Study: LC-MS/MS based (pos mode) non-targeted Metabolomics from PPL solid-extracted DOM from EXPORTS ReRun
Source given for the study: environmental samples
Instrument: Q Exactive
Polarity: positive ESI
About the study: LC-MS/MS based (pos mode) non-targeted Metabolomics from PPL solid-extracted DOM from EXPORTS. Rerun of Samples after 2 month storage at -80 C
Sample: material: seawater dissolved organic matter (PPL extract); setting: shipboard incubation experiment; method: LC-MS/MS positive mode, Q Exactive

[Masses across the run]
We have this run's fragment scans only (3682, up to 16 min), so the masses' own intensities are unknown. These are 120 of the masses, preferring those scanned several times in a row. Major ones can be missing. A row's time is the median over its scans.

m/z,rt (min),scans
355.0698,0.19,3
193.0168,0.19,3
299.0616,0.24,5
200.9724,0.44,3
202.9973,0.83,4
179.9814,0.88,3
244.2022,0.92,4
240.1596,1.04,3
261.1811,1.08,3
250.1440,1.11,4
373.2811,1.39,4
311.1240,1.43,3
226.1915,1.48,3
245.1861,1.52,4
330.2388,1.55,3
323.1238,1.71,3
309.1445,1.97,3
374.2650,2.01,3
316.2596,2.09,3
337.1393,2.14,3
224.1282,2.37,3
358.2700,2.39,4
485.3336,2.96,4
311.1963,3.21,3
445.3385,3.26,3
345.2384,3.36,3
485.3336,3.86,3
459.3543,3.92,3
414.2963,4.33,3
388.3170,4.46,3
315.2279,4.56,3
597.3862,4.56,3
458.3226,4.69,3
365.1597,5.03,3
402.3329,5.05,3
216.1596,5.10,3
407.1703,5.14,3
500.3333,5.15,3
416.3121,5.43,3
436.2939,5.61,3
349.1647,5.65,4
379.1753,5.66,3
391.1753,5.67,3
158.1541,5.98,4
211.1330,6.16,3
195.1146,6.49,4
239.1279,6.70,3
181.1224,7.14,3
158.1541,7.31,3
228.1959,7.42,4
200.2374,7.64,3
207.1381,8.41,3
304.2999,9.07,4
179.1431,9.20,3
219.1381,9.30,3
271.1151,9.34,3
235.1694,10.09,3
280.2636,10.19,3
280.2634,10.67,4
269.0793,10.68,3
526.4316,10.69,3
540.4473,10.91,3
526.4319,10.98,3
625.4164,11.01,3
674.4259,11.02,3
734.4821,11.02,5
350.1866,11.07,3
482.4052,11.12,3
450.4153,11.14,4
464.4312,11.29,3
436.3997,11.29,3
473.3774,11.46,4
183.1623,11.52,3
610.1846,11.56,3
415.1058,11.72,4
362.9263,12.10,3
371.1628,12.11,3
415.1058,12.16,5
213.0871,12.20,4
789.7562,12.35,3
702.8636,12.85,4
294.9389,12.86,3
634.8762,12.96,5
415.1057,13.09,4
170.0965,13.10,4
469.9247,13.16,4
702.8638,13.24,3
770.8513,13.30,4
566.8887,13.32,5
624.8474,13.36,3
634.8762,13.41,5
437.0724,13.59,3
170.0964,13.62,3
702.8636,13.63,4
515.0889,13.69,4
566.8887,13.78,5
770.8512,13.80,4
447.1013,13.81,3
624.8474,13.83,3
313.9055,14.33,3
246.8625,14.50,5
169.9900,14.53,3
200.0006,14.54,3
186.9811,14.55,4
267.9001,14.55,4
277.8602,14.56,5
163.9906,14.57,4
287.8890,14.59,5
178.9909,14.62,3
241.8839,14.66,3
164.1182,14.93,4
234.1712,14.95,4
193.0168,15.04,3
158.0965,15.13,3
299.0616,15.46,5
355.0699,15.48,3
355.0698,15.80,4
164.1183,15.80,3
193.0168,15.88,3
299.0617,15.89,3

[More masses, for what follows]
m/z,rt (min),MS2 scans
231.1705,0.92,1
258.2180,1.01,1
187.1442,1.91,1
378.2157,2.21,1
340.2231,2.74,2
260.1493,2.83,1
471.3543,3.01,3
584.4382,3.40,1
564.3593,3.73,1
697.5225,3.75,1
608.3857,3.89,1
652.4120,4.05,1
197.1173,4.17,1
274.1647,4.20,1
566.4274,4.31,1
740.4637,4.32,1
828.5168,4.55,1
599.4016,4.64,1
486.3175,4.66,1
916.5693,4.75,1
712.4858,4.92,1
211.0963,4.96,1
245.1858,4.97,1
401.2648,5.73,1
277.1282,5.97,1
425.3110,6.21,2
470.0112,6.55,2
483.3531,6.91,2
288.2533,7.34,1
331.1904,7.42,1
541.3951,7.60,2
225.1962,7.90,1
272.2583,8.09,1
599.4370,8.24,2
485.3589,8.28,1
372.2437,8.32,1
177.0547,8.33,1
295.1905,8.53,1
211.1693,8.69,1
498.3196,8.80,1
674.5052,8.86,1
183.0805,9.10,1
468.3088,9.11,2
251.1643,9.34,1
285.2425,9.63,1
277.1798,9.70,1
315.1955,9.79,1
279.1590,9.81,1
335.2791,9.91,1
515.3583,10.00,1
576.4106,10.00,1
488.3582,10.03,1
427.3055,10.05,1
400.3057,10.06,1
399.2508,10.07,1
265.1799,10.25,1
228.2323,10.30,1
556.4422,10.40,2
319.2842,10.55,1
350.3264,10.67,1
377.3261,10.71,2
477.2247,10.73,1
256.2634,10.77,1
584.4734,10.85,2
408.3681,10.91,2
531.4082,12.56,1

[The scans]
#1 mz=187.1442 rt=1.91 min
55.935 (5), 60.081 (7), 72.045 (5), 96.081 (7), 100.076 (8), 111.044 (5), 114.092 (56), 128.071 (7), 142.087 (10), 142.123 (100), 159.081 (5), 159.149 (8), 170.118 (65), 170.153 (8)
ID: [M+H]+ of C9H18N2O2; best candidate, uncertain: N'-propylhexanediamide, CCCNC(=O)CCCCC(N)=O.
Peak assignments:
  60.081 C3H10N+ (loss of C6H9NO2)
  72.045 C3H6NO+ (loss of C6H13NO)
  96.081 C6H10N+ (loss of C3H9NO2)
  100.076 C5H10NO+ (loss of C4H9NO)
  114.092 C6H12NO+ (loss of C3H7NO)
  128.071 C6H10NO2+ (loss of C3H9N)
  142.087 C7H12NO2+ (loss of C2H7N)
  142.123 C8H16NO+ (loss of CH3NO)
  159.149 C8H19N2O+ (loss of CO)
  170.118 C9H16NO2+ (loss of NH3)
Structure candidates for C9H18N2O2 [M+H]+, most likely first:
  N'-propylhexanediamide, CCCNC(=O)CCCCC(N)=O: 0.53
  not listed: 0.47

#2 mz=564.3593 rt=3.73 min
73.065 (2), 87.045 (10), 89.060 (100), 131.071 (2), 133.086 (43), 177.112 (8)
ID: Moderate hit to dodecaethylene glycol, OCCOCCOCCOCCOCCOCCOCCOCCOCCOCCOCCOCCO; C24H50O13 as [M+NH4]+. The formula is firmer than the structure. (Organooxygen compounds).
Peak assignments:
  73.065 C4H9O+
  87.045 C4H7O2+
  89.060 C4H9O2+
  131.071 C6H11O3+
  133.086 C6H13O3+
  177.112 C8H17O4+

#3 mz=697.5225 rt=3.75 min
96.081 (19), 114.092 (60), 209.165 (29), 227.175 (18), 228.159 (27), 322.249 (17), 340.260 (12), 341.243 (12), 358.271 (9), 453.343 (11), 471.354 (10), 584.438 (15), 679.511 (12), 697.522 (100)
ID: [M+H]+ of C36H68N6O7, probably NCCCCCC(=O)NCCCCCC(=O)NCCCCCC(=O)NCCCCCC(=O)NCCCCCC(=O)NCCCCCC(=O)O.
Peak assignments:
  96.081 C6H10N+
  114.092 C6H12NO+ (piece *C(=O)CCCCCN)
  209.165 C12H21N2O+
  227.175 C12H23N2O2+ (piece *C(=O)CCCCCNC(=O)CCCCCN)
  228.159 C12H22NO3+ (piece *CCCCCC(=O)NCCCCCC(=O)O)
  322.249 C16H30N6O+•
  341.243 C16H31N5O3+•
  358.271 C18H36N3O4+ (piece *NCCCCCC(=O)NCCCCCC(=O)NCCCCCC(=O)O)
  584.438 C30H58N5O6+ (loss of C6H11NO)
  697.522 C36H69N6O7+ (precursor)
Structure candidates for C36H68N6O7 [M+H]+, most likely first:
  NCCCCCC(=O)NCCCCCC(=O)NCCCCCC(=O)NCCCCCC(=O)NCCCCCC(=O)NCCCCCC(=O)O: 0.79
  not listed: 0.21

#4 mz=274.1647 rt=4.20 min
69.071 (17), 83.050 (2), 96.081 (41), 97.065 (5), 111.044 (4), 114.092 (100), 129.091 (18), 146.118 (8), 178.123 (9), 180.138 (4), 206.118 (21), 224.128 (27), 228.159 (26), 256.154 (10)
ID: [M+H]+ of C13H23NO5; best candidate, uncertain: 6-[(6-methoxy-6-oxohexyl)amino]-6-oxohexanoic acid, COC(=O)CCCCCNC(=O)CCCCC(=O)O. Class: Fatty Acyls.
Peak assignments:
  69.071 C5H9+
  96.081 C6H10N+ (loss of C7H14O5)
  97.065 C6H9O+ (loss of C7H15NO4)
  114.092 C6H12NO+ (loss of C7H12O4)
  129.091 C7H13O2+ (loss of C6H11NO3)
  146.118 C7H16NO2+ (loss of C6H8O3)
  178.123 C11H16NO+
  206.118 C12H16NO2+
  224.128 C12H18NO3+
  228.159 C12H22NO3+ (loss of CH2O2)
  256.154 C13H22NO4+ (loss of H2O)
Structure candidates for C13H23NO5 [M+H]+, most likely first:
  6-[(6-methoxy-6-oxohexyl)amino]-6-oxohexanoic acid, COC(=O)CCCCCNC(=O)CCCCC(=O)O: 0.67
  not listed: 0.33

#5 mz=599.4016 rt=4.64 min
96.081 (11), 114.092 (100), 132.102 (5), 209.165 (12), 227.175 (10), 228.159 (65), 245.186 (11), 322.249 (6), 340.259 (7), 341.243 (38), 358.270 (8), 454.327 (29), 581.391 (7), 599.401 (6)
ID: [M+H]+ of C30H54N4O8; best candidate, uncertain: O=C(O)CCCCCNC(=O)CCCCCNC(=O)CCCCCNC(=O)CCCCCNC(=O)CCCCC(=O)O. Class: Fatty Acyls.
Peak assignments:
  96.081 C6H10N+
  114.092 C6H12NO+
  132.102 C6H14NO2+
  209.165 C12H21N2O+
  227.175 C12H23N2O2+
  228.159 C12H22NO3+
  245.186 C12H25N2O3+
  581.391 C30H53N4O7+ (loss of H2O)
  599.401 C30H55N4O8+ (precursor)
Structure candidates for C30H54N4O8 [M+H]+, most likely first:
  O=C(O)CCCCCNC(=O)CCCCCNC(=O)CCCCCNC(=O)CCCCCNC(=O)CCCCC(=O)O: 0.52
  not listed: 0.48

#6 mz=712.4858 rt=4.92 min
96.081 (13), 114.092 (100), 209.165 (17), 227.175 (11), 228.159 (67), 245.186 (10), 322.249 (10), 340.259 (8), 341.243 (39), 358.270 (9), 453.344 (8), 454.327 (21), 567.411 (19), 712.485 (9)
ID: [M+H]+ of C36H65N5O9, probably O=C(O)CCCCCNC(=O)CCCCCNC(=O)CCCCCNC(=O)CCCCCNC(=O)CCCCCNC(=O)CCCCC(=O)O.
Peak assignments:
  96.081 C6H10N+
  114.092 C6H12NO+
  209.165 C12H21N2O+
  227.175 C12H23N2O2+
  228.159 C12H22NO3+ (piece *CCCCCC(=O)NCCCCCC(=O)O)
  245.186 C12H25N2O3+ (piece *NCCCCCC(=O)NCCCCCC(=O)O)
  341.243 C16H31N5O3+•
  453.344 C23H49O8+
  712.485 C36H66N5O9+ (precursor)
Structure candidates for C36H65N5O9 [M+H]+, most likely first:
  O=C(O)CCCCCNC(=O)CCCCCNC(=O)CCCCCNC(=O)CCCCCNC(=O)CCCCCNC(=O)CCCCC(=O)O: 0.71
  not listed: 0.29

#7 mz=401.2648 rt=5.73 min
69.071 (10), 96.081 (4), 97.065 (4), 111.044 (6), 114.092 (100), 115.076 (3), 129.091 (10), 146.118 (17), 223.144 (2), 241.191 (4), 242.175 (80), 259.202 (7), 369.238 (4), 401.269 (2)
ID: [M+H]+ of C20H36N2O6; a weak lead is COC(=O)CCCCCNC(=O)CCCCC(=O)NCCCCCC(=O)OC or something close to it. Class: Fatty Acyls.
Peak assignments:
  69.071 C5H9+
  96.081 C6H10N+
  111.044 C6H7O2+
  114.092 C6H12NO+
  129.091 C7H13O2+
  146.118 C7H16NO2+
  242.175 C13H24NO3+ (loss of C7H13NO3)
  259.202 C13H27N2O3+ (loss of C7H10O3)
  401.269 C20H37N2O6+ (precursor)

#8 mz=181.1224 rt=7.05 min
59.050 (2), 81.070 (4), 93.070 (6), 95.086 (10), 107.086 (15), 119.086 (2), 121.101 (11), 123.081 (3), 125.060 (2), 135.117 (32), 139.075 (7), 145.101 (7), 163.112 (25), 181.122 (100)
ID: C11H16O2, seen as [M+H]+. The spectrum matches Dihydroactinidiolide, CC1(C)CCCC2(C)OC(=O)C=C12 (MSI level 2). Belongs to Benzofurans.
Peak assignments:
  59.050 C3H7O+ (loss of C8H10O)
  81.070 C6H9+ (loss of C5H8O2)
  93.070 C7H9+ (loss of C4H8O2)
  95.086 C7H11+ (loss of C4H6O2)
  107.086 C8H11+ (loss of C3H6O2)
  119.086 C9H11+ (loss of C2H6O2)
  121.101 C9H13+ (loss of C2H4O2)
  123.081 C8H11O+ (loss of C3H6O)
  125.060 C7H9O2+ (loss of C4H8)
  135.117 C10H15+ (loss of CH2O2)
  139.075 C8H11O2+ (loss of C3H6)
  145.101 C11H13+ (loss of 2 H2O)
  163.112 C11H15O+ (loss of H2O)
  181.122 C11H17O2+ (precursor)

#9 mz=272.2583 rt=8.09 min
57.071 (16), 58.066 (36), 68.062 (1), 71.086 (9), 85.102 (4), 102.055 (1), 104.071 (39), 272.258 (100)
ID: Likely 2-(Dodecyldimethylammonio)acetate, CCCCCCCCCCCC[N+](C)(C)CC(=O)[O-] or a close isomer (C16H33NO2, [M+H]+). Class: Carboxylic acids and derivatives.
Peak assignments:
  57.071 C4H9+
  58.066 C3H8N+
  71.086 C5H11+
  85.102 C6H13+ (loss of C10H21NO2)
  104.071 C4H10NO2+ (loss of C12H24)
  272.258 C16H34NO2+ (precursor)

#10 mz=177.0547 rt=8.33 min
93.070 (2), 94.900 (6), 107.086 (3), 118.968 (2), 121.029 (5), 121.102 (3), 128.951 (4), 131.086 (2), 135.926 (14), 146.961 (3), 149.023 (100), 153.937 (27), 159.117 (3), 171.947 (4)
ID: [M+H-H2O]+ of C10H10O4; best candidate, uncertain: Monoethyl phthalate, CCOC(=O)c1ccccc1C(=O)O.
Peak assignments:
  121.029 C7H5O2+ (loss of C3H4O)
  149.023 C8H5O3+ (loss of C2H4)
Structure candidates for C10H10O4 [M+H-H2O]+, most likely first:
  Monoethyl phthalate, CCOC(=O)c1ccccc1C(=O)O: 0.65
  not listed: 0.35

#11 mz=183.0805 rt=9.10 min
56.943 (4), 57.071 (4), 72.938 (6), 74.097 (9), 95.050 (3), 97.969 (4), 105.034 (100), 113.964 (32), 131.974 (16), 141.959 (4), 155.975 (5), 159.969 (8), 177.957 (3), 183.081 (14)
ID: [M+H]+ of C13H10O: Benzophenone, O=C(c1ccccc1)c1ccccc1. Class: Benzene and substituted derivatives.
Peak assignments:
  105.034 C7H5O+ benzoyl
  183.081 C13H11O+ (precursor)
Structure candidates for C13H10O [M+H]+, most likely first:
  Benzophenone, O=C(c1ccccc1)c1ccccc1: 0.93
  not listed: 0.07

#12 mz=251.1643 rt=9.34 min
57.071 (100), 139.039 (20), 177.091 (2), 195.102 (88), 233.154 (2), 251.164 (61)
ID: [M+H]+ of C15H22O3; best candidate, uncertain: 3,5-Di-Tert-Butyl-4-Hydroxybenzoic Acid, CC(C)(C)c1cc(C(=O)O)cc(C(C)(C)C)c1O. Class: Benzene and substituted derivatives.
Peak assignments:
  57.071 C4H9+ (loss of C11H14O3)
  139.039 C7H7O3+ (loss of C8H16)
  195.102 C11H15O3+ (loss of C4H8)
  251.164 C15H23O3+ (precursor)
Structure candidates for C15H22O3 [M+H]+, most likely first:
  3,5-Di-Tert-Butyl-4-Hydroxybenzoic Acid, CC(C)(C)c1cc(C(=O)O)cc(C(C)(C)C)c1O: 0.67
  not listed: 0.33

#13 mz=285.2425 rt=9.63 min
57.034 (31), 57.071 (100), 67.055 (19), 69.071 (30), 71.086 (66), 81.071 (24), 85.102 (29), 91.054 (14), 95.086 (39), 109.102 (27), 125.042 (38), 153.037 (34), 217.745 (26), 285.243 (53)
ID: Tentatively the lipid MG 14:0 (C17H34O4, [M+H-H2O]+).
Peak assignments:
  57.034 C3H5O+
  57.071 C4H9+
  67.055 C5H7+
  69.071 C5H9+
  71.086 C5H11+
  81.071 C6H9+
  85.102 C6H13+
  91.054 C7H7+
  95.086 C7H11+ (loss of C10H22O3)
  109.102 C8H13+ (loss of C9H20O3)
  285.243 C17H33O3+ (precursor)

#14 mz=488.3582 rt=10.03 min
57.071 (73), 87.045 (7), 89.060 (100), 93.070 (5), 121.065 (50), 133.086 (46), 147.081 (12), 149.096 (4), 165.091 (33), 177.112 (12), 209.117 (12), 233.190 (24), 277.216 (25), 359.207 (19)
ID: [M+NH4]+ of C26H46O7, probably CC(C)(C)CC(C)(C)c1ccc(OCCOCCOCCOCCOCCOCCO)cc1. Class: Benzene and substituted derivatives.
Peak assignments:
  57.071 C4H9+ (piece *C(C)(C)C)
  87.045 C4H7O2+
  93.070 C7H9+
  121.065 C8H9O+
  147.081 C10H11O+
  165.091 C10H13O2+
  209.117 C12H17O3+
  233.190 C16H25O+ (piece *CCOc1ccc(C(C)(C)CC(C)(C)C)cc1)
  359.207 C18H31O7+ (piece *c1ccc(OCCOCCOCCOCCOCCOCCO)cc1)
Structure candidates for C26H46O7 [M+NH4]+, most likely first:
  CC(C)(C)CC(C)(C)c1ccc(OCCOCCOCCOCCOCCOCCO)cc1: 0.78
  not listed: 0.22

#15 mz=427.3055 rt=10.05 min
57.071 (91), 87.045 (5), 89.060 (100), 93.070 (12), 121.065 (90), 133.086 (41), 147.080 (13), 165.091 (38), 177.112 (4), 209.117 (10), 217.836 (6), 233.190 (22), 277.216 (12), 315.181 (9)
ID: [M+H]+ of C24H42O6; best candidate, uncertain: CC(C)(C)CC(C)(C)c1ccc(OCCOCCOCCOCCOCCO)cc1. Class: Benzene and substituted derivatives.
Peak assignments:
  57.071 C4H9+
  87.045 C4H7O2+
  93.070 C7H9+
  121.065 C8H9O+
  147.080 C10H11O+
  165.091 C10H13O2+
  209.117 C12H17O3+
  233.190 C16H25O+ (loss of C8H18O5)
  315.181 C16H27O6+ (loss of C8H16)
Structure candidates for C24H42O6 [M+H]+, most likely first:
  CC(C)(C)CC(C)(C)c1ccc(OCCOCCOCCOCCOCCO)cc1: 0.69
  not listed: 0.31

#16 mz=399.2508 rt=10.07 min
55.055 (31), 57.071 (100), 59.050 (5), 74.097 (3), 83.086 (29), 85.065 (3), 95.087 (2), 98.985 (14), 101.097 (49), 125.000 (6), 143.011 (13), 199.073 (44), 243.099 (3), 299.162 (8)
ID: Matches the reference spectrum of Tri(butoxyethyl)phosphate. Formula C18H39O7P, ion [M+H]+, structure CCCCOCCOP(=O)(OCCOCCCC)OCCOCCCC. Belongs to Organic acids and derivatives > Organic phosphoric acids and derivatives.
Peak assignments:
  55.055 C4H7+
  57.071 C4H9+
  59.050 C3H7O+
  83.086 C6H11+
  98.985 H4O4P+
  101.097 C6H13O+
  125.000 C2H6O4P+
  143.011 C2H8O5P+
  199.073 C6H16O5P+

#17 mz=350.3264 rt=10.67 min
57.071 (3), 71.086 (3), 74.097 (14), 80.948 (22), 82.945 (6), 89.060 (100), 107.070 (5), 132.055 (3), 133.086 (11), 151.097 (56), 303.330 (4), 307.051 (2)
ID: [M+NH4]+ of C19H40O4; a weak lead is 2-[2-(2-tridecoxyethoxy)ethoxy]ethanol, CCCCCCCCCCCCCOCCOCCOCCO or something close to it. Class: Organooxygen compounds.
Peak assignments:
  107.070 C4H11O3+
  151.097 C6H15O4+ (loss of C13H29N)

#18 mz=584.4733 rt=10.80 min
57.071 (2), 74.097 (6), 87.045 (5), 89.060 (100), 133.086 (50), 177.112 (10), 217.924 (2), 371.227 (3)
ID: [M+NH4]+ of C30H62O9; a weak lead is CCCCCCCCCCCCCCOCCOCCOCCOCCOCCOCCOCCOCCO or something close to it. Class: Organooxygen compounds.
Peak assignments:
  87.045 C4H7O2+
  89.060 C4H9O2+
  133.086 C6H13O3+
  177.112 C8H17O4+

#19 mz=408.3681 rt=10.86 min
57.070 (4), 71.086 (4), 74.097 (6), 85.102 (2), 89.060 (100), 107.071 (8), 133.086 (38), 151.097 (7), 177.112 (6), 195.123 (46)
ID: [M+NH4]+ of C22H46O5; a weak lead is 2-[2-[2-(2-tetradecoxyethoxy)ethoxy]ethoxy]ethanol, CCCCCCCCCCCCCCOCCOCCOCCOCCO or something close to it. Class: Organooxygen compounds.
Peak assignments:
  107.071 C4H11O3+
  151.097 C6H15O4+
  195.123 C8H19O5+

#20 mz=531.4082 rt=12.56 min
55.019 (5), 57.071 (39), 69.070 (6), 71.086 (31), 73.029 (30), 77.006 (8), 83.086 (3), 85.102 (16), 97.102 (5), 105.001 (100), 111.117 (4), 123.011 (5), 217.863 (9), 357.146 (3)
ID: Likely CCCCCCCCCCCCOC(=O)CCSCCC(=O)OCCCCCCC(O)CCCCC or a close isomer (C30H58O5S, [M+H]+). Class: Carboxylic acids and derivatives.
Peak assignments:
  55.019 C3H3O+
  57.071 C4H9+
  69.070 C5H9+
  71.086 C5H11+
  73.029 C3H5O2+
  77.006 C2H5OS+
  85.102 C6H13+
  97.102 C7H13+
  105.001 C3H5O2S+
  111.117 C8H15+
  123.011 C3H7O3S+

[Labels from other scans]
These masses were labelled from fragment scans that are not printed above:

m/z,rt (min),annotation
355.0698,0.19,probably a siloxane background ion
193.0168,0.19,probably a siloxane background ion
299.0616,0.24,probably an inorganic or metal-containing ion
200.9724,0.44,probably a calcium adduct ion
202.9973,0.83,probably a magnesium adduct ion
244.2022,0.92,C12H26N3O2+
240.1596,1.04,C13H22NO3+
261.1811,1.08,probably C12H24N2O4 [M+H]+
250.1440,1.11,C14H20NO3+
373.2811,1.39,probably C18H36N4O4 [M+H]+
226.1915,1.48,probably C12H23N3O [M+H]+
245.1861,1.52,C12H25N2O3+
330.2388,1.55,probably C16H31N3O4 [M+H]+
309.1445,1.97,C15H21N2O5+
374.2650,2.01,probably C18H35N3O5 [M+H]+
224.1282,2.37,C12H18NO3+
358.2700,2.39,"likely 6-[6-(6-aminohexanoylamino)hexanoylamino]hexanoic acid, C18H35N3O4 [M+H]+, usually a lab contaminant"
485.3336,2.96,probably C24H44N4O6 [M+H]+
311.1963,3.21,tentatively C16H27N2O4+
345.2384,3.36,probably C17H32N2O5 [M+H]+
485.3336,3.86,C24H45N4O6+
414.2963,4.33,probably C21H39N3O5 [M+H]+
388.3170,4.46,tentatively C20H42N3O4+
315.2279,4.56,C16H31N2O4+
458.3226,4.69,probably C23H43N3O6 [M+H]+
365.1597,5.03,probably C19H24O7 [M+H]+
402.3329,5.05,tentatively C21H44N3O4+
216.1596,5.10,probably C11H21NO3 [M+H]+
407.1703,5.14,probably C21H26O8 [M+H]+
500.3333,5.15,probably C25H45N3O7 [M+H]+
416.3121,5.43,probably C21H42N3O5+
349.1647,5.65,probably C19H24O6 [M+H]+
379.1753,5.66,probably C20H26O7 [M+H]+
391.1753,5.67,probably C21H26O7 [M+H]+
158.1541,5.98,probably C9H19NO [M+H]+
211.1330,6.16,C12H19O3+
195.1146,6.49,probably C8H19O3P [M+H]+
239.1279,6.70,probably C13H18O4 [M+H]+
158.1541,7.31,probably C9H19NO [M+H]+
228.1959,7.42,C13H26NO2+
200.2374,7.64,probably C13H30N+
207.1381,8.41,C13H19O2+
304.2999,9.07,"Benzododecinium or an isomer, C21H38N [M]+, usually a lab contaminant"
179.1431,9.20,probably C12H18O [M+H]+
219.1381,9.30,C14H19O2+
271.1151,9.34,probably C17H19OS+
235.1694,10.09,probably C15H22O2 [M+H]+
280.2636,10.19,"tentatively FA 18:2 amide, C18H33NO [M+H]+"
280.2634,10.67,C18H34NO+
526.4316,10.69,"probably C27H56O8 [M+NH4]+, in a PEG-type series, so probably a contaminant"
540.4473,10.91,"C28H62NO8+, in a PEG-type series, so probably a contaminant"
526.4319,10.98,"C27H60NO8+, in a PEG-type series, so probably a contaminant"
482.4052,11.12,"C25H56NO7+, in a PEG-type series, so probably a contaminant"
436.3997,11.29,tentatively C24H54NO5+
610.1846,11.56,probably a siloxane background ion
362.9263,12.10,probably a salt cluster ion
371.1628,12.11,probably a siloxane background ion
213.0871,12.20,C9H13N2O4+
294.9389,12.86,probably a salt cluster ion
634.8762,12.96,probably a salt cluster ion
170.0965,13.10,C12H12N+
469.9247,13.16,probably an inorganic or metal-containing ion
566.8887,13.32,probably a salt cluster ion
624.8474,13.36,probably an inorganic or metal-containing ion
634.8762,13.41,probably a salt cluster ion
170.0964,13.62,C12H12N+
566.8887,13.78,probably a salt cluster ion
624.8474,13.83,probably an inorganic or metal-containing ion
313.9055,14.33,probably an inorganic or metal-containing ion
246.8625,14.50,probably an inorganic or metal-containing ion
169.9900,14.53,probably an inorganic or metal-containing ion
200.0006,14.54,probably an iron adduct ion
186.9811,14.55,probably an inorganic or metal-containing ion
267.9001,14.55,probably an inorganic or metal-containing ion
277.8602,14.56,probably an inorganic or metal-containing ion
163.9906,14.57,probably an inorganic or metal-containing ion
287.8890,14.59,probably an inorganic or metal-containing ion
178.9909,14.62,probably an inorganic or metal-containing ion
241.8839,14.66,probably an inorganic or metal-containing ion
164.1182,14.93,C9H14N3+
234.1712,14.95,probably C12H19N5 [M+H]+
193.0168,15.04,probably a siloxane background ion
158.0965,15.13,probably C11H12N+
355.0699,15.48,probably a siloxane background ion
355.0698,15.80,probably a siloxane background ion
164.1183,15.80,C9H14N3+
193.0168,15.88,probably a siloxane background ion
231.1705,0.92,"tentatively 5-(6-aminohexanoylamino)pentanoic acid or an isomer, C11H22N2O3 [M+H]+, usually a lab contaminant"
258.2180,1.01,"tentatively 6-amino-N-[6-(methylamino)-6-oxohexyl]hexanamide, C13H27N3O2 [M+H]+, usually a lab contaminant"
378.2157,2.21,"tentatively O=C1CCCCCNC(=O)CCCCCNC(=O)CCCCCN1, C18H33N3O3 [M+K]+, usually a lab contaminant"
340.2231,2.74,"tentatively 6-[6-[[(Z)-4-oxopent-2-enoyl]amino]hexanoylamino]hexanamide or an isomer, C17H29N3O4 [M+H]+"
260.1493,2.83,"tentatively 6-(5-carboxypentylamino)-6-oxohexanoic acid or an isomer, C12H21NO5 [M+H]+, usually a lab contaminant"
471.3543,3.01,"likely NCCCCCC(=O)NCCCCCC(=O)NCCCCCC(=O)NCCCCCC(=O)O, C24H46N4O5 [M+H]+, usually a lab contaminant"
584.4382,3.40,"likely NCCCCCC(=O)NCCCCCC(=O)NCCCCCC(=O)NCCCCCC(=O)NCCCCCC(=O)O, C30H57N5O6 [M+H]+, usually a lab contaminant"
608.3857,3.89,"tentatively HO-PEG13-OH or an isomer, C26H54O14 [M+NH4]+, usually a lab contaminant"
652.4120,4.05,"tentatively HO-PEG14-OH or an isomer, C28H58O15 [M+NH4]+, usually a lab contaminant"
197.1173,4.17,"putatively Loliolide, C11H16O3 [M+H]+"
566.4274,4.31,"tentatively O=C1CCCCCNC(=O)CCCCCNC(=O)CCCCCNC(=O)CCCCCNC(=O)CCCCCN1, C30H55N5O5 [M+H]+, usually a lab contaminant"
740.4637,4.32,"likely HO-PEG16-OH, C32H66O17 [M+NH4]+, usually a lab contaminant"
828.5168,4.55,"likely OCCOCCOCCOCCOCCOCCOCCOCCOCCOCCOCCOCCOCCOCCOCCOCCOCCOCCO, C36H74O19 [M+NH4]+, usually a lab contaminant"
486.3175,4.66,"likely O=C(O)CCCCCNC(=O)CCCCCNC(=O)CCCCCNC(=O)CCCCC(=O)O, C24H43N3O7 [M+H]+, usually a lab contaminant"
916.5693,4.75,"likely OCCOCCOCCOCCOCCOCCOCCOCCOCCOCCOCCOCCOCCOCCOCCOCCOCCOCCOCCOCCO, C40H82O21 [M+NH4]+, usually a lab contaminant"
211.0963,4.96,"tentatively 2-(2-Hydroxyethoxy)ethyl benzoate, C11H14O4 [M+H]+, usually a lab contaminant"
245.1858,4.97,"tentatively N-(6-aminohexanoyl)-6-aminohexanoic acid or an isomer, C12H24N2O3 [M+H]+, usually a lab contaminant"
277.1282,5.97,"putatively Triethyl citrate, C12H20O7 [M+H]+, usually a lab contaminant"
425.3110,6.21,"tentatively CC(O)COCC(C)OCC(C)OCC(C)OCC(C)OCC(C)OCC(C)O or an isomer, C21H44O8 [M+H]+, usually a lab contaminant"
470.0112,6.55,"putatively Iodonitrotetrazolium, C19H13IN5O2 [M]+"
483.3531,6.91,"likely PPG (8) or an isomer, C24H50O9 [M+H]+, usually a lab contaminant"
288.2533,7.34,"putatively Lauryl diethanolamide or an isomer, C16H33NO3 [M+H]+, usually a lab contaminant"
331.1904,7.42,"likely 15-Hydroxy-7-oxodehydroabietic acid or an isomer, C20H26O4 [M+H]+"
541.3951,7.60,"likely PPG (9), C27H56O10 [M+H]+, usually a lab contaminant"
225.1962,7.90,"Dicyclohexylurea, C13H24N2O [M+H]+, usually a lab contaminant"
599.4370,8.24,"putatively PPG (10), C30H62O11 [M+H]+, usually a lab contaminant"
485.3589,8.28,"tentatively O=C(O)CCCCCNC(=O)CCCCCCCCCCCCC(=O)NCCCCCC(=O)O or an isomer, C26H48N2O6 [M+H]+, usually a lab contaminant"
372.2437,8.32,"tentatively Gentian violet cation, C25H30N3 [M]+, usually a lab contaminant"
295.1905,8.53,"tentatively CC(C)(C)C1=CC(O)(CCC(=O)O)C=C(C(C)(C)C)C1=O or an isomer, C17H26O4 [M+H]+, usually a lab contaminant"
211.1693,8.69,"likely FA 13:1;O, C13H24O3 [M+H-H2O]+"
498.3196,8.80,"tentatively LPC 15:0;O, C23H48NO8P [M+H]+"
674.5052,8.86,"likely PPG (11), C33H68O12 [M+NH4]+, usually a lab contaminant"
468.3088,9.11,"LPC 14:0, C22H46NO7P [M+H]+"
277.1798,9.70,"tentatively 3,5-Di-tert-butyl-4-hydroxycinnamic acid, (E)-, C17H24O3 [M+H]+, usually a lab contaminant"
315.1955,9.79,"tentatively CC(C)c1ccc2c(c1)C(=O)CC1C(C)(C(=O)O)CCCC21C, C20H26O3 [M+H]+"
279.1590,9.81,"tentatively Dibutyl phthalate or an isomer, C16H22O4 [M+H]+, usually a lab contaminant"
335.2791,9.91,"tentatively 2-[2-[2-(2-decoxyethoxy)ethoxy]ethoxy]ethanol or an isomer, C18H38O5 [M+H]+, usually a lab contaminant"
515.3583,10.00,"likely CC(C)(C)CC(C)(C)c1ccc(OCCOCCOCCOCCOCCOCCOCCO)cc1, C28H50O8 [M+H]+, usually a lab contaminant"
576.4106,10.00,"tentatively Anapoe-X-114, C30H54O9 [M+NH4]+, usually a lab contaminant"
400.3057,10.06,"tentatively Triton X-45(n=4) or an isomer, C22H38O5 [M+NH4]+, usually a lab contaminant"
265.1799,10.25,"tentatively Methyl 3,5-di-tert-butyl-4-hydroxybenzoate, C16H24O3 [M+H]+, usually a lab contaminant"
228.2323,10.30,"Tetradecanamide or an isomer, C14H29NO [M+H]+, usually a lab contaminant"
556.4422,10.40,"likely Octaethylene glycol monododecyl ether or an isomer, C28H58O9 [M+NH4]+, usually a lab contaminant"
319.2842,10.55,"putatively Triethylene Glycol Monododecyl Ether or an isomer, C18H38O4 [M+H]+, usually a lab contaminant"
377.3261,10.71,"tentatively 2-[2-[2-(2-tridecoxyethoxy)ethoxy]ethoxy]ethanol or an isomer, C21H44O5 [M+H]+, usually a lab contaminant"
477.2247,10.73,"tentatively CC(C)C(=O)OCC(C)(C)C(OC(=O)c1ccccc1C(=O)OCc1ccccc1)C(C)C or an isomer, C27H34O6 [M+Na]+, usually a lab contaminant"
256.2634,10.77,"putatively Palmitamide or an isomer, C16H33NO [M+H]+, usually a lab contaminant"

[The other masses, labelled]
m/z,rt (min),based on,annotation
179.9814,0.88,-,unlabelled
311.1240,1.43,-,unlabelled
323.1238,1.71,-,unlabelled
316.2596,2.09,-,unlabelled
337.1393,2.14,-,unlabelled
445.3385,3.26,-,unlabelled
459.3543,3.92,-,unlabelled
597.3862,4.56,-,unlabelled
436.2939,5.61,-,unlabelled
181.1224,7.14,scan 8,"putatively Dihydroactinidiolide, C11H16O2 [M+H]+"
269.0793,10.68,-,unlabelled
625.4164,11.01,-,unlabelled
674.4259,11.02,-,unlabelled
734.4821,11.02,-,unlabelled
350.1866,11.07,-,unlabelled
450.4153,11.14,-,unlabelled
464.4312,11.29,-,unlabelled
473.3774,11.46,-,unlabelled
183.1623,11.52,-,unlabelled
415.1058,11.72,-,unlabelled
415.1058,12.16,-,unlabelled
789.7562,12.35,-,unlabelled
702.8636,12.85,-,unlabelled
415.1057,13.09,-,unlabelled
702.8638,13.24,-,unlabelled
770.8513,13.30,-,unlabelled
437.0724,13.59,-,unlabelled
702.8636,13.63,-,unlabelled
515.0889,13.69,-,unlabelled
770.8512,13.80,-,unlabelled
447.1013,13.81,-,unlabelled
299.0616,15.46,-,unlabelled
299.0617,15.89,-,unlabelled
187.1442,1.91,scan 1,"tentatively N'-propylhexanediamide, C9H18N2O2 [M+H]+, usually a lab contaminant"
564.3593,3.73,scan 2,"tentatively dodecaethylene glycol or an isomer, C24H50O13 [M+NH4]+, usually a lab contaminant"
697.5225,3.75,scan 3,"likely NCCCCCC(=O)NCCCCCC(=O)NCCCCCC(=O)NCCCCCC(=O)NCCCCCC(=O)NCCCCCC(=O)O, C36H68N6O7 [M+H]+, usually a lab contaminant"
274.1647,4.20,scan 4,"tentatively 6-[(6-methoxy-6-oxohexyl)amino]-6-oxohexanoic acid, C13H23NO5 [M+H]+, usually a lab contaminant"
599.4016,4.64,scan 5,"tentatively O=C(O)CCCCCNC(=O)CCCCCNC(=O)CCCCCNC(=O)CCCCCNC(=O)CCCCC(=O)O, C30H54N4O8 [M+H]+, usually a lab contaminant"
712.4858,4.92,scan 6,"likely O=C(O)CCCCCNC(=O)CCCCCNC(=O)CCCCCNC(=O)CCCCCNC(=O)CCCCCNC(=O)CCCCC(=O)O, C36H65N5O9 [M+H]+, usually a lab contaminant"
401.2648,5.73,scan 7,"tentatively COC(=O)CCCCCNC(=O)CCCCC(=O)NCCCCCC(=O)OC or an isomer, C20H36N2O6 [M+H]+, usually a lab contaminant"
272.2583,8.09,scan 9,"likely 2-(Dodecyldimethylammonio)acetate or an isomer, C16H33NO2 [M+H]+, usually a lab contaminant"
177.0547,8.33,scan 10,"tentatively Monoethyl phthalate, C10H10O4 [M+H-H2O]+, usually a lab contaminant"
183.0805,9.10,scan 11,"Benzophenone, C13H10O [M+H]+, usually a lab contaminant"
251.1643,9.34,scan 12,"tentatively 3,5-Di-Tert-Butyl-4-Hydroxybenzoic Acid, C15H22O3 [M+H]+, usually a lab contaminant"
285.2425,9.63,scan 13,"tentatively MG 14:0, C17H34O4 [M+H-H2O]+"
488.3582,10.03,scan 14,"likely CC(C)(C)CC(C)(C)c1ccc(OCCOCCOCCOCCOCCOCCO)cc1, C26H46O7 [M+NH4]+, usually a lab contaminant"
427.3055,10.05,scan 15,"tentatively CC(C)(C)CC(C)(C)c1ccc(OCCOCCOCCOCCOCCO)cc1, C24H42O6 [M+H]+, usually a lab contaminant"
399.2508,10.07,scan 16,"putatively Tri(butoxyethyl)phosphate, C18H39O7P [M+H]+, usually a lab contaminant"
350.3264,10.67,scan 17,"tentatively 2-[2-(2-tridecoxyethoxy)ethoxy]ethanol or an isomer, C19H40O4 [M+NH4]+, usually a lab contaminant"
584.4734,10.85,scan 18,"tentatively CCCCCCCCCCCCCCOCCOCCOCCOCCOCCOCCOCCOCCO or an isomer, C30H62O9 [M+NH4]+, usually a lab contaminant"
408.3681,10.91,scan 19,"tentatively 2-[2-[2-(2-tetradecoxyethoxy)ethoxy]ethoxy]ethanol or an isomer, C22H46O5 [M+NH4]+, usually a lab contaminant"
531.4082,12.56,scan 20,"likely CCCCCCCCCCCCOC(=O)CCSCCC(=O)OCCCCCCC(O)CCCCC or an isomer, C30H58O5S [M+H]+, usually a lab contaminant"

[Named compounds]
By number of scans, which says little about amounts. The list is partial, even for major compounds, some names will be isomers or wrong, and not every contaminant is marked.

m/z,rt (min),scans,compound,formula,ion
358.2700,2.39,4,"likely 6-[6-(6-aminohexanoylamino)hexanoylamino]hexanoic acid, usually a lab contaminant",C18H35N3O4,[M+H]+
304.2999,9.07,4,"Benzododecinium or an isomer, usually a lab contaminant",C21H38N,[M]+
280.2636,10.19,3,tentatively FA 18:2 amide,C18H33NO,[M+H]+
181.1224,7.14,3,putatively Dihydroactinidiolide,C11H16O2,[M+H]+
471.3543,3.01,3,"likely NCCCCCC(=O)NCCCCCC(=O)NCCCCCC(=O)NCCCCCC(=O)O, usually a lab contaminant",C24H46N4O5,[M+H]+
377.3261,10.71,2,"tentatively 2-[2-[2-(2-tridecoxyethoxy)ethoxy]ethoxy]ethanol or an isomer, usually a lab contaminant",C21H44O5,[M+H]+
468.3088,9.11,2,LPC 14:0,C22H46NO7P,[M+H]+
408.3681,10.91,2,"tentatively 2-[2-[2-(2-tetradecoxyethoxy)ethoxy]ethoxy]ethanol or an isomer, usually a lab contaminant",C22H46O5,[M+NH4]+
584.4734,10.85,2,"tentatively CCCCCCCCCCCCCCOCCOCCOCCOCCOCCOCCOCCOCCO or an isomer, usually a lab contaminant",C30H62O9,[M+NH4]+
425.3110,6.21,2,"tentatively CC(O)COCC(C)OCC(C)OCC(C)OCC(C)OCC(C)OCC(C)O or an isomer, usually a lab contaminant",C21H44O8,[M+H]+
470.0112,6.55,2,putatively Iodonitrotetrazolium,C19H13IN5O2,[M]+
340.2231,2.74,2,tentatively 6-[6-[[(Z)-4-oxopent-2-enoyl]amino]hexanoylamino]hexanamide or an isomer,C17H29N3O4,[M+H]+
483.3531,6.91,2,"likely PPG (8) or an isomer, usually a lab contaminant",C24H50O9,[M+H]+
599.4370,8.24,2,"putatively PPG (10), usually a lab contaminant",C30H62O11,[M+H]+
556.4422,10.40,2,"likely Octaethylene glycol monododecyl ether or an isomer, usually a lab contaminant",C28H58O9,[M+NH4]+
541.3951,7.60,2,"likely PPG (9), usually a lab contaminant",C27H56O10,[M+H]+
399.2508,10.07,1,"putatively Tri(butoxyethyl)phosphate, usually a lab contaminant",C18H39O7P,[M+H]+
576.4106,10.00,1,"tentatively Anapoe-X-114, usually a lab contaminant",C30H54O9,[M+NH4]+
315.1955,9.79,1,tentatively CC(C)c1ccc2c(c1)C(=O)CC1C(C)(C(=O)O)CCCC21C,C20H26O3,[M+H]+
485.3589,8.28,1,"tentatively O=C(O)CCCCCNC(=O)CCCCCCCCCCCCC(=O)NCCCCCC(=O)O or an isomer, usually a lab contaminant",C26H48N2O6,[M+H]+
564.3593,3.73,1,"tentatively dodecaethylene glycol or an isomer, usually a lab contaminant",C24H50O13,[M+NH4]+
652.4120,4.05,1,"tentatively HO-PEG14-OH or an isomer, usually a lab contaminant",C28H58O15,[M+NH4]+
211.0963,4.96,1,"tentatively 2-(2-Hydroxyethoxy)ethyl benzoate, usually a lab contaminant",C11H14O4,[M+H]+
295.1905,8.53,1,"tentatively CC(C)(C)C1=CC(O)(CCC(=O)O)C=C(C(C)(C)C)C1=O or an isomer, usually a lab contaminant",C17H26O4,[M+H]+
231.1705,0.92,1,"tentatively 5-(6-aminohexanoylamino)pentanoic acid or an isomer, usually a lab contaminant",C11H22N2O3,[M+H]+
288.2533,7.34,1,"putatively Lauryl diethanolamide or an isomer, usually a lab contaminant",C16H33NO3,[M+H]+
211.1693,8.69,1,likely FA 13:1;O,C13H24O3,[M+H-H2O]+
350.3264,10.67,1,"tentatively 2-[2-(2-tridecoxyethoxy)ethoxy]ethanol or an isomer, usually a lab contaminant",C19H40O4,[M+NH4]+
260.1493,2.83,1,"tentatively 6-(5-carboxypentylamino)-6-oxohexanoic acid or an isomer, usually a lab contaminant",C12H21NO5,[M+H]+
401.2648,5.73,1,"tentatively COC(=O)CCCCCNC(=O)CCCCC(=O)NCCCCCC(=O)OC or an isomer, usually a lab contaminant",C20H36N2O6,[M+H]+
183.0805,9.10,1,"Benzophenone, usually a lab contaminant",C13H10O,[M+H]+
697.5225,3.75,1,"likely NCCCCCC(=O)NCCCCCC(=O)NCCCCCC(=O)NCCCCCC(=O)NCCCCCC(=O)NCCCCCC(=O)O, usually a lab contaminant",C36H68N6O7,[M+H]+
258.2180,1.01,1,"tentatively 6-amino-N-[6-(methylamino)-6-oxohexyl]hexanamide, usually a lab contaminant",C13H27N3O2,[M+H]+
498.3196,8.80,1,tentatively LPC 15:0;O,C23H48NO8P,[M+H]+
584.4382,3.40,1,"likely NCCCCCC(=O)NCCCCCC(=O)NCCCCCC(=O)NCCCCCC(=O)NCCCCCC(=O)O, usually a lab contaminant",C30H57N5O6,[M+H]+
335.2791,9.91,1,"tentatively 2-[2-[2-(2-decoxyethoxy)ethoxy]ethoxy]ethanol or an isomer, usually a lab contaminant",C18H38O5,[M+H]+
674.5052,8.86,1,"likely PPG (11), usually a lab contaminant",C33H68O12,[M+NH4]+
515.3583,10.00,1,"likely CC(C)(C)CC(C)(C)c1ccc(OCCOCCOCCOCCOCCOCCOCCO)cc1, usually a lab contaminant",C28H50O8,[M+H]+
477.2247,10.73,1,"tentatively CC(C)C(=O)OCC(C)(C)C(OC(=O)c1ccccc1C(=O)OCc1ccccc1)C(C)C or an isomer, usually a lab contaminant",C27H34O6,[M+Na]+
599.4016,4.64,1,"tentatively O=C(O)CCCCCNC(=O)CCCCCNC(=O)CCCCCNC(=O)CCCCCNC(=O)CCCCC(=O)O, usually a lab contaminant",C30H54N4O8,[M+H]+
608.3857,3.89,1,"tentatively HO-PEG13-OH or an isomer, usually a lab contaminant",C26H54O14,[M+NH4]+
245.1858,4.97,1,"tentatively N-(6-aminohexanoyl)-6-aminohexanoic acid or an isomer, usually a lab contaminant",C12H24N2O3,[M+H]+
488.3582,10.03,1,"likely CC(C)(C)CC(C)(C)c1ccc(OCCOCCOCCOCCOCCOCCO)cc1, usually a lab contaminant",C26H46O7,[M+NH4]+
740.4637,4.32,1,"likely HO-PEG16-OH, usually a lab contaminant",C32H66O17,[M+NH4]+
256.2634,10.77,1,"putatively Palmitamide or an isomer, usually a lab contaminant",C16H33NO,[M+H]+
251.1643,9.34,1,"tentatively 3,5-Di-Tert-Butyl-4-Hydroxybenzoic Acid, usually a lab contaminant",C15H22O3,[M+H]+
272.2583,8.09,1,"likely 2-(Dodecyldimethylammonio)acetate or an isomer, usually a lab contaminant",C16H33NO2,[M+H]+
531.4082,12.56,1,"likely CCCCCCCCCCCCOC(=O)CCSCCC(=O)OCCCCCCC(O)CCCCC or an isomer, usually a lab contaminant",C30H58O5S,[M+H]+
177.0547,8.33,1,"tentatively Monoethyl phthalate, usually a lab contaminant",C10H10O4,[M+H-H2O]+
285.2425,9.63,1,tentatively MG 14:0,C17H34O4,[M+H-H2O]+
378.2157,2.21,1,"tentatively O=C1CCCCCNC(=O)CCCCCNC(=O)CCCCCN1, usually a lab contaminant",C18H33N3O3,[M+K]+
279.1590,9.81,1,"tentatively Dibutyl phthalate or an isomer, usually a lab contaminant",C16H22O4,[M+H]+
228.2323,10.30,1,"Tetradecanamide or an isomer, usually a lab contaminant",C14H29NO,[M+H]+
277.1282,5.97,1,"putatively Triethyl citrate, usually a lab contaminant",C12H20O7,[M+H]+
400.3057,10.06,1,"tentatively Triton X-45(n=4) or an isomer, usually a lab contaminant",C22H38O5,[M+NH4]+
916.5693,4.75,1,"likely OCCOCCOCCOCCOCCOCCOCCOCCOCCOCCOCCOCCOCCOCCOCCOCCOCCOCCOCCOCCO, usually a lab contaminant",C40H82O21,[M+NH4]+
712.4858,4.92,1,"likely O=C(O)CCCCCNC(=O)CCCCCNC(=O)CCCCCNC(=O)CCCCCNC(=O)CCCCCNC(=O)CCCCC(=O)O, usually a lab contaminant",C36H65N5O9,[M+H]+
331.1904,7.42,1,likely 15-Hydroxy-7-oxodehydroabietic acid or an isomer,C20H26O4,[M+H]+
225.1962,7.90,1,"Dicyclohexylurea, usually a lab contaminant",C13H24N2O,[M+H]+
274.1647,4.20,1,"tentatively 6-[(6-methoxy-6-oxohexyl)amino]-6-oxohexanoic acid, usually a lab contaminant",C13H23NO5,[M+H]+
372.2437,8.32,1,"tentatively Gentian violet cation, usually a lab contaminant",C25H30N3,[M]+
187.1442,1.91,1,"tentatively N'-propylhexanediamide, usually a lab contaminant",C9H18N2O2,[M+H]+
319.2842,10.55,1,"putatively Triethylene Glycol Monododecyl Ether or an isomer, usually a lab contaminant",C18H38O4,[M+H]+
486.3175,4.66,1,"likely O=C(O)CCCCCNC(=O)CCCCCNC(=O)CCCCCNC(=O)CCCCC(=O)O, usually a lab contaminant",C24H43N3O7,[M+H]+
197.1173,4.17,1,putatively Loliolide,C11H16O3,[M+H]+
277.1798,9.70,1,"tentatively 3,5-Di-tert-butyl-4-hydroxycinnamic acid, (E)-, usually a lab contaminant",C17H24O3,[M+H]+
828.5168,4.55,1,"likely OCCOCCOCCOCCOCCOCCOCCOCCOCCOCCOCCOCCOCCOCCOCCOCCOCCOCCO, usually a lab contaminant",C36H74O19,[M+NH4]+
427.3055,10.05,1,"tentatively CC(C)(C)CC(C)(C)c1ccc(OCCOCCOCCOCCOCCO)cc1, usually a lab contaminant",C24H42O6,[M+H]+
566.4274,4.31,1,"tentatively O=C1CCCCCNC(=O)CCCCCNC(=O)CCCCCNC(=O)CCCCCNC(=O)CCCCCN1, usually a lab contaminant",C30H55N5O5,[M+H]+
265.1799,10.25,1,"tentatively Methyl 3,5-di-tert-butyl-4-hydroxybenzoate, usually a lab contaminant",C16H24O3,[M+H]+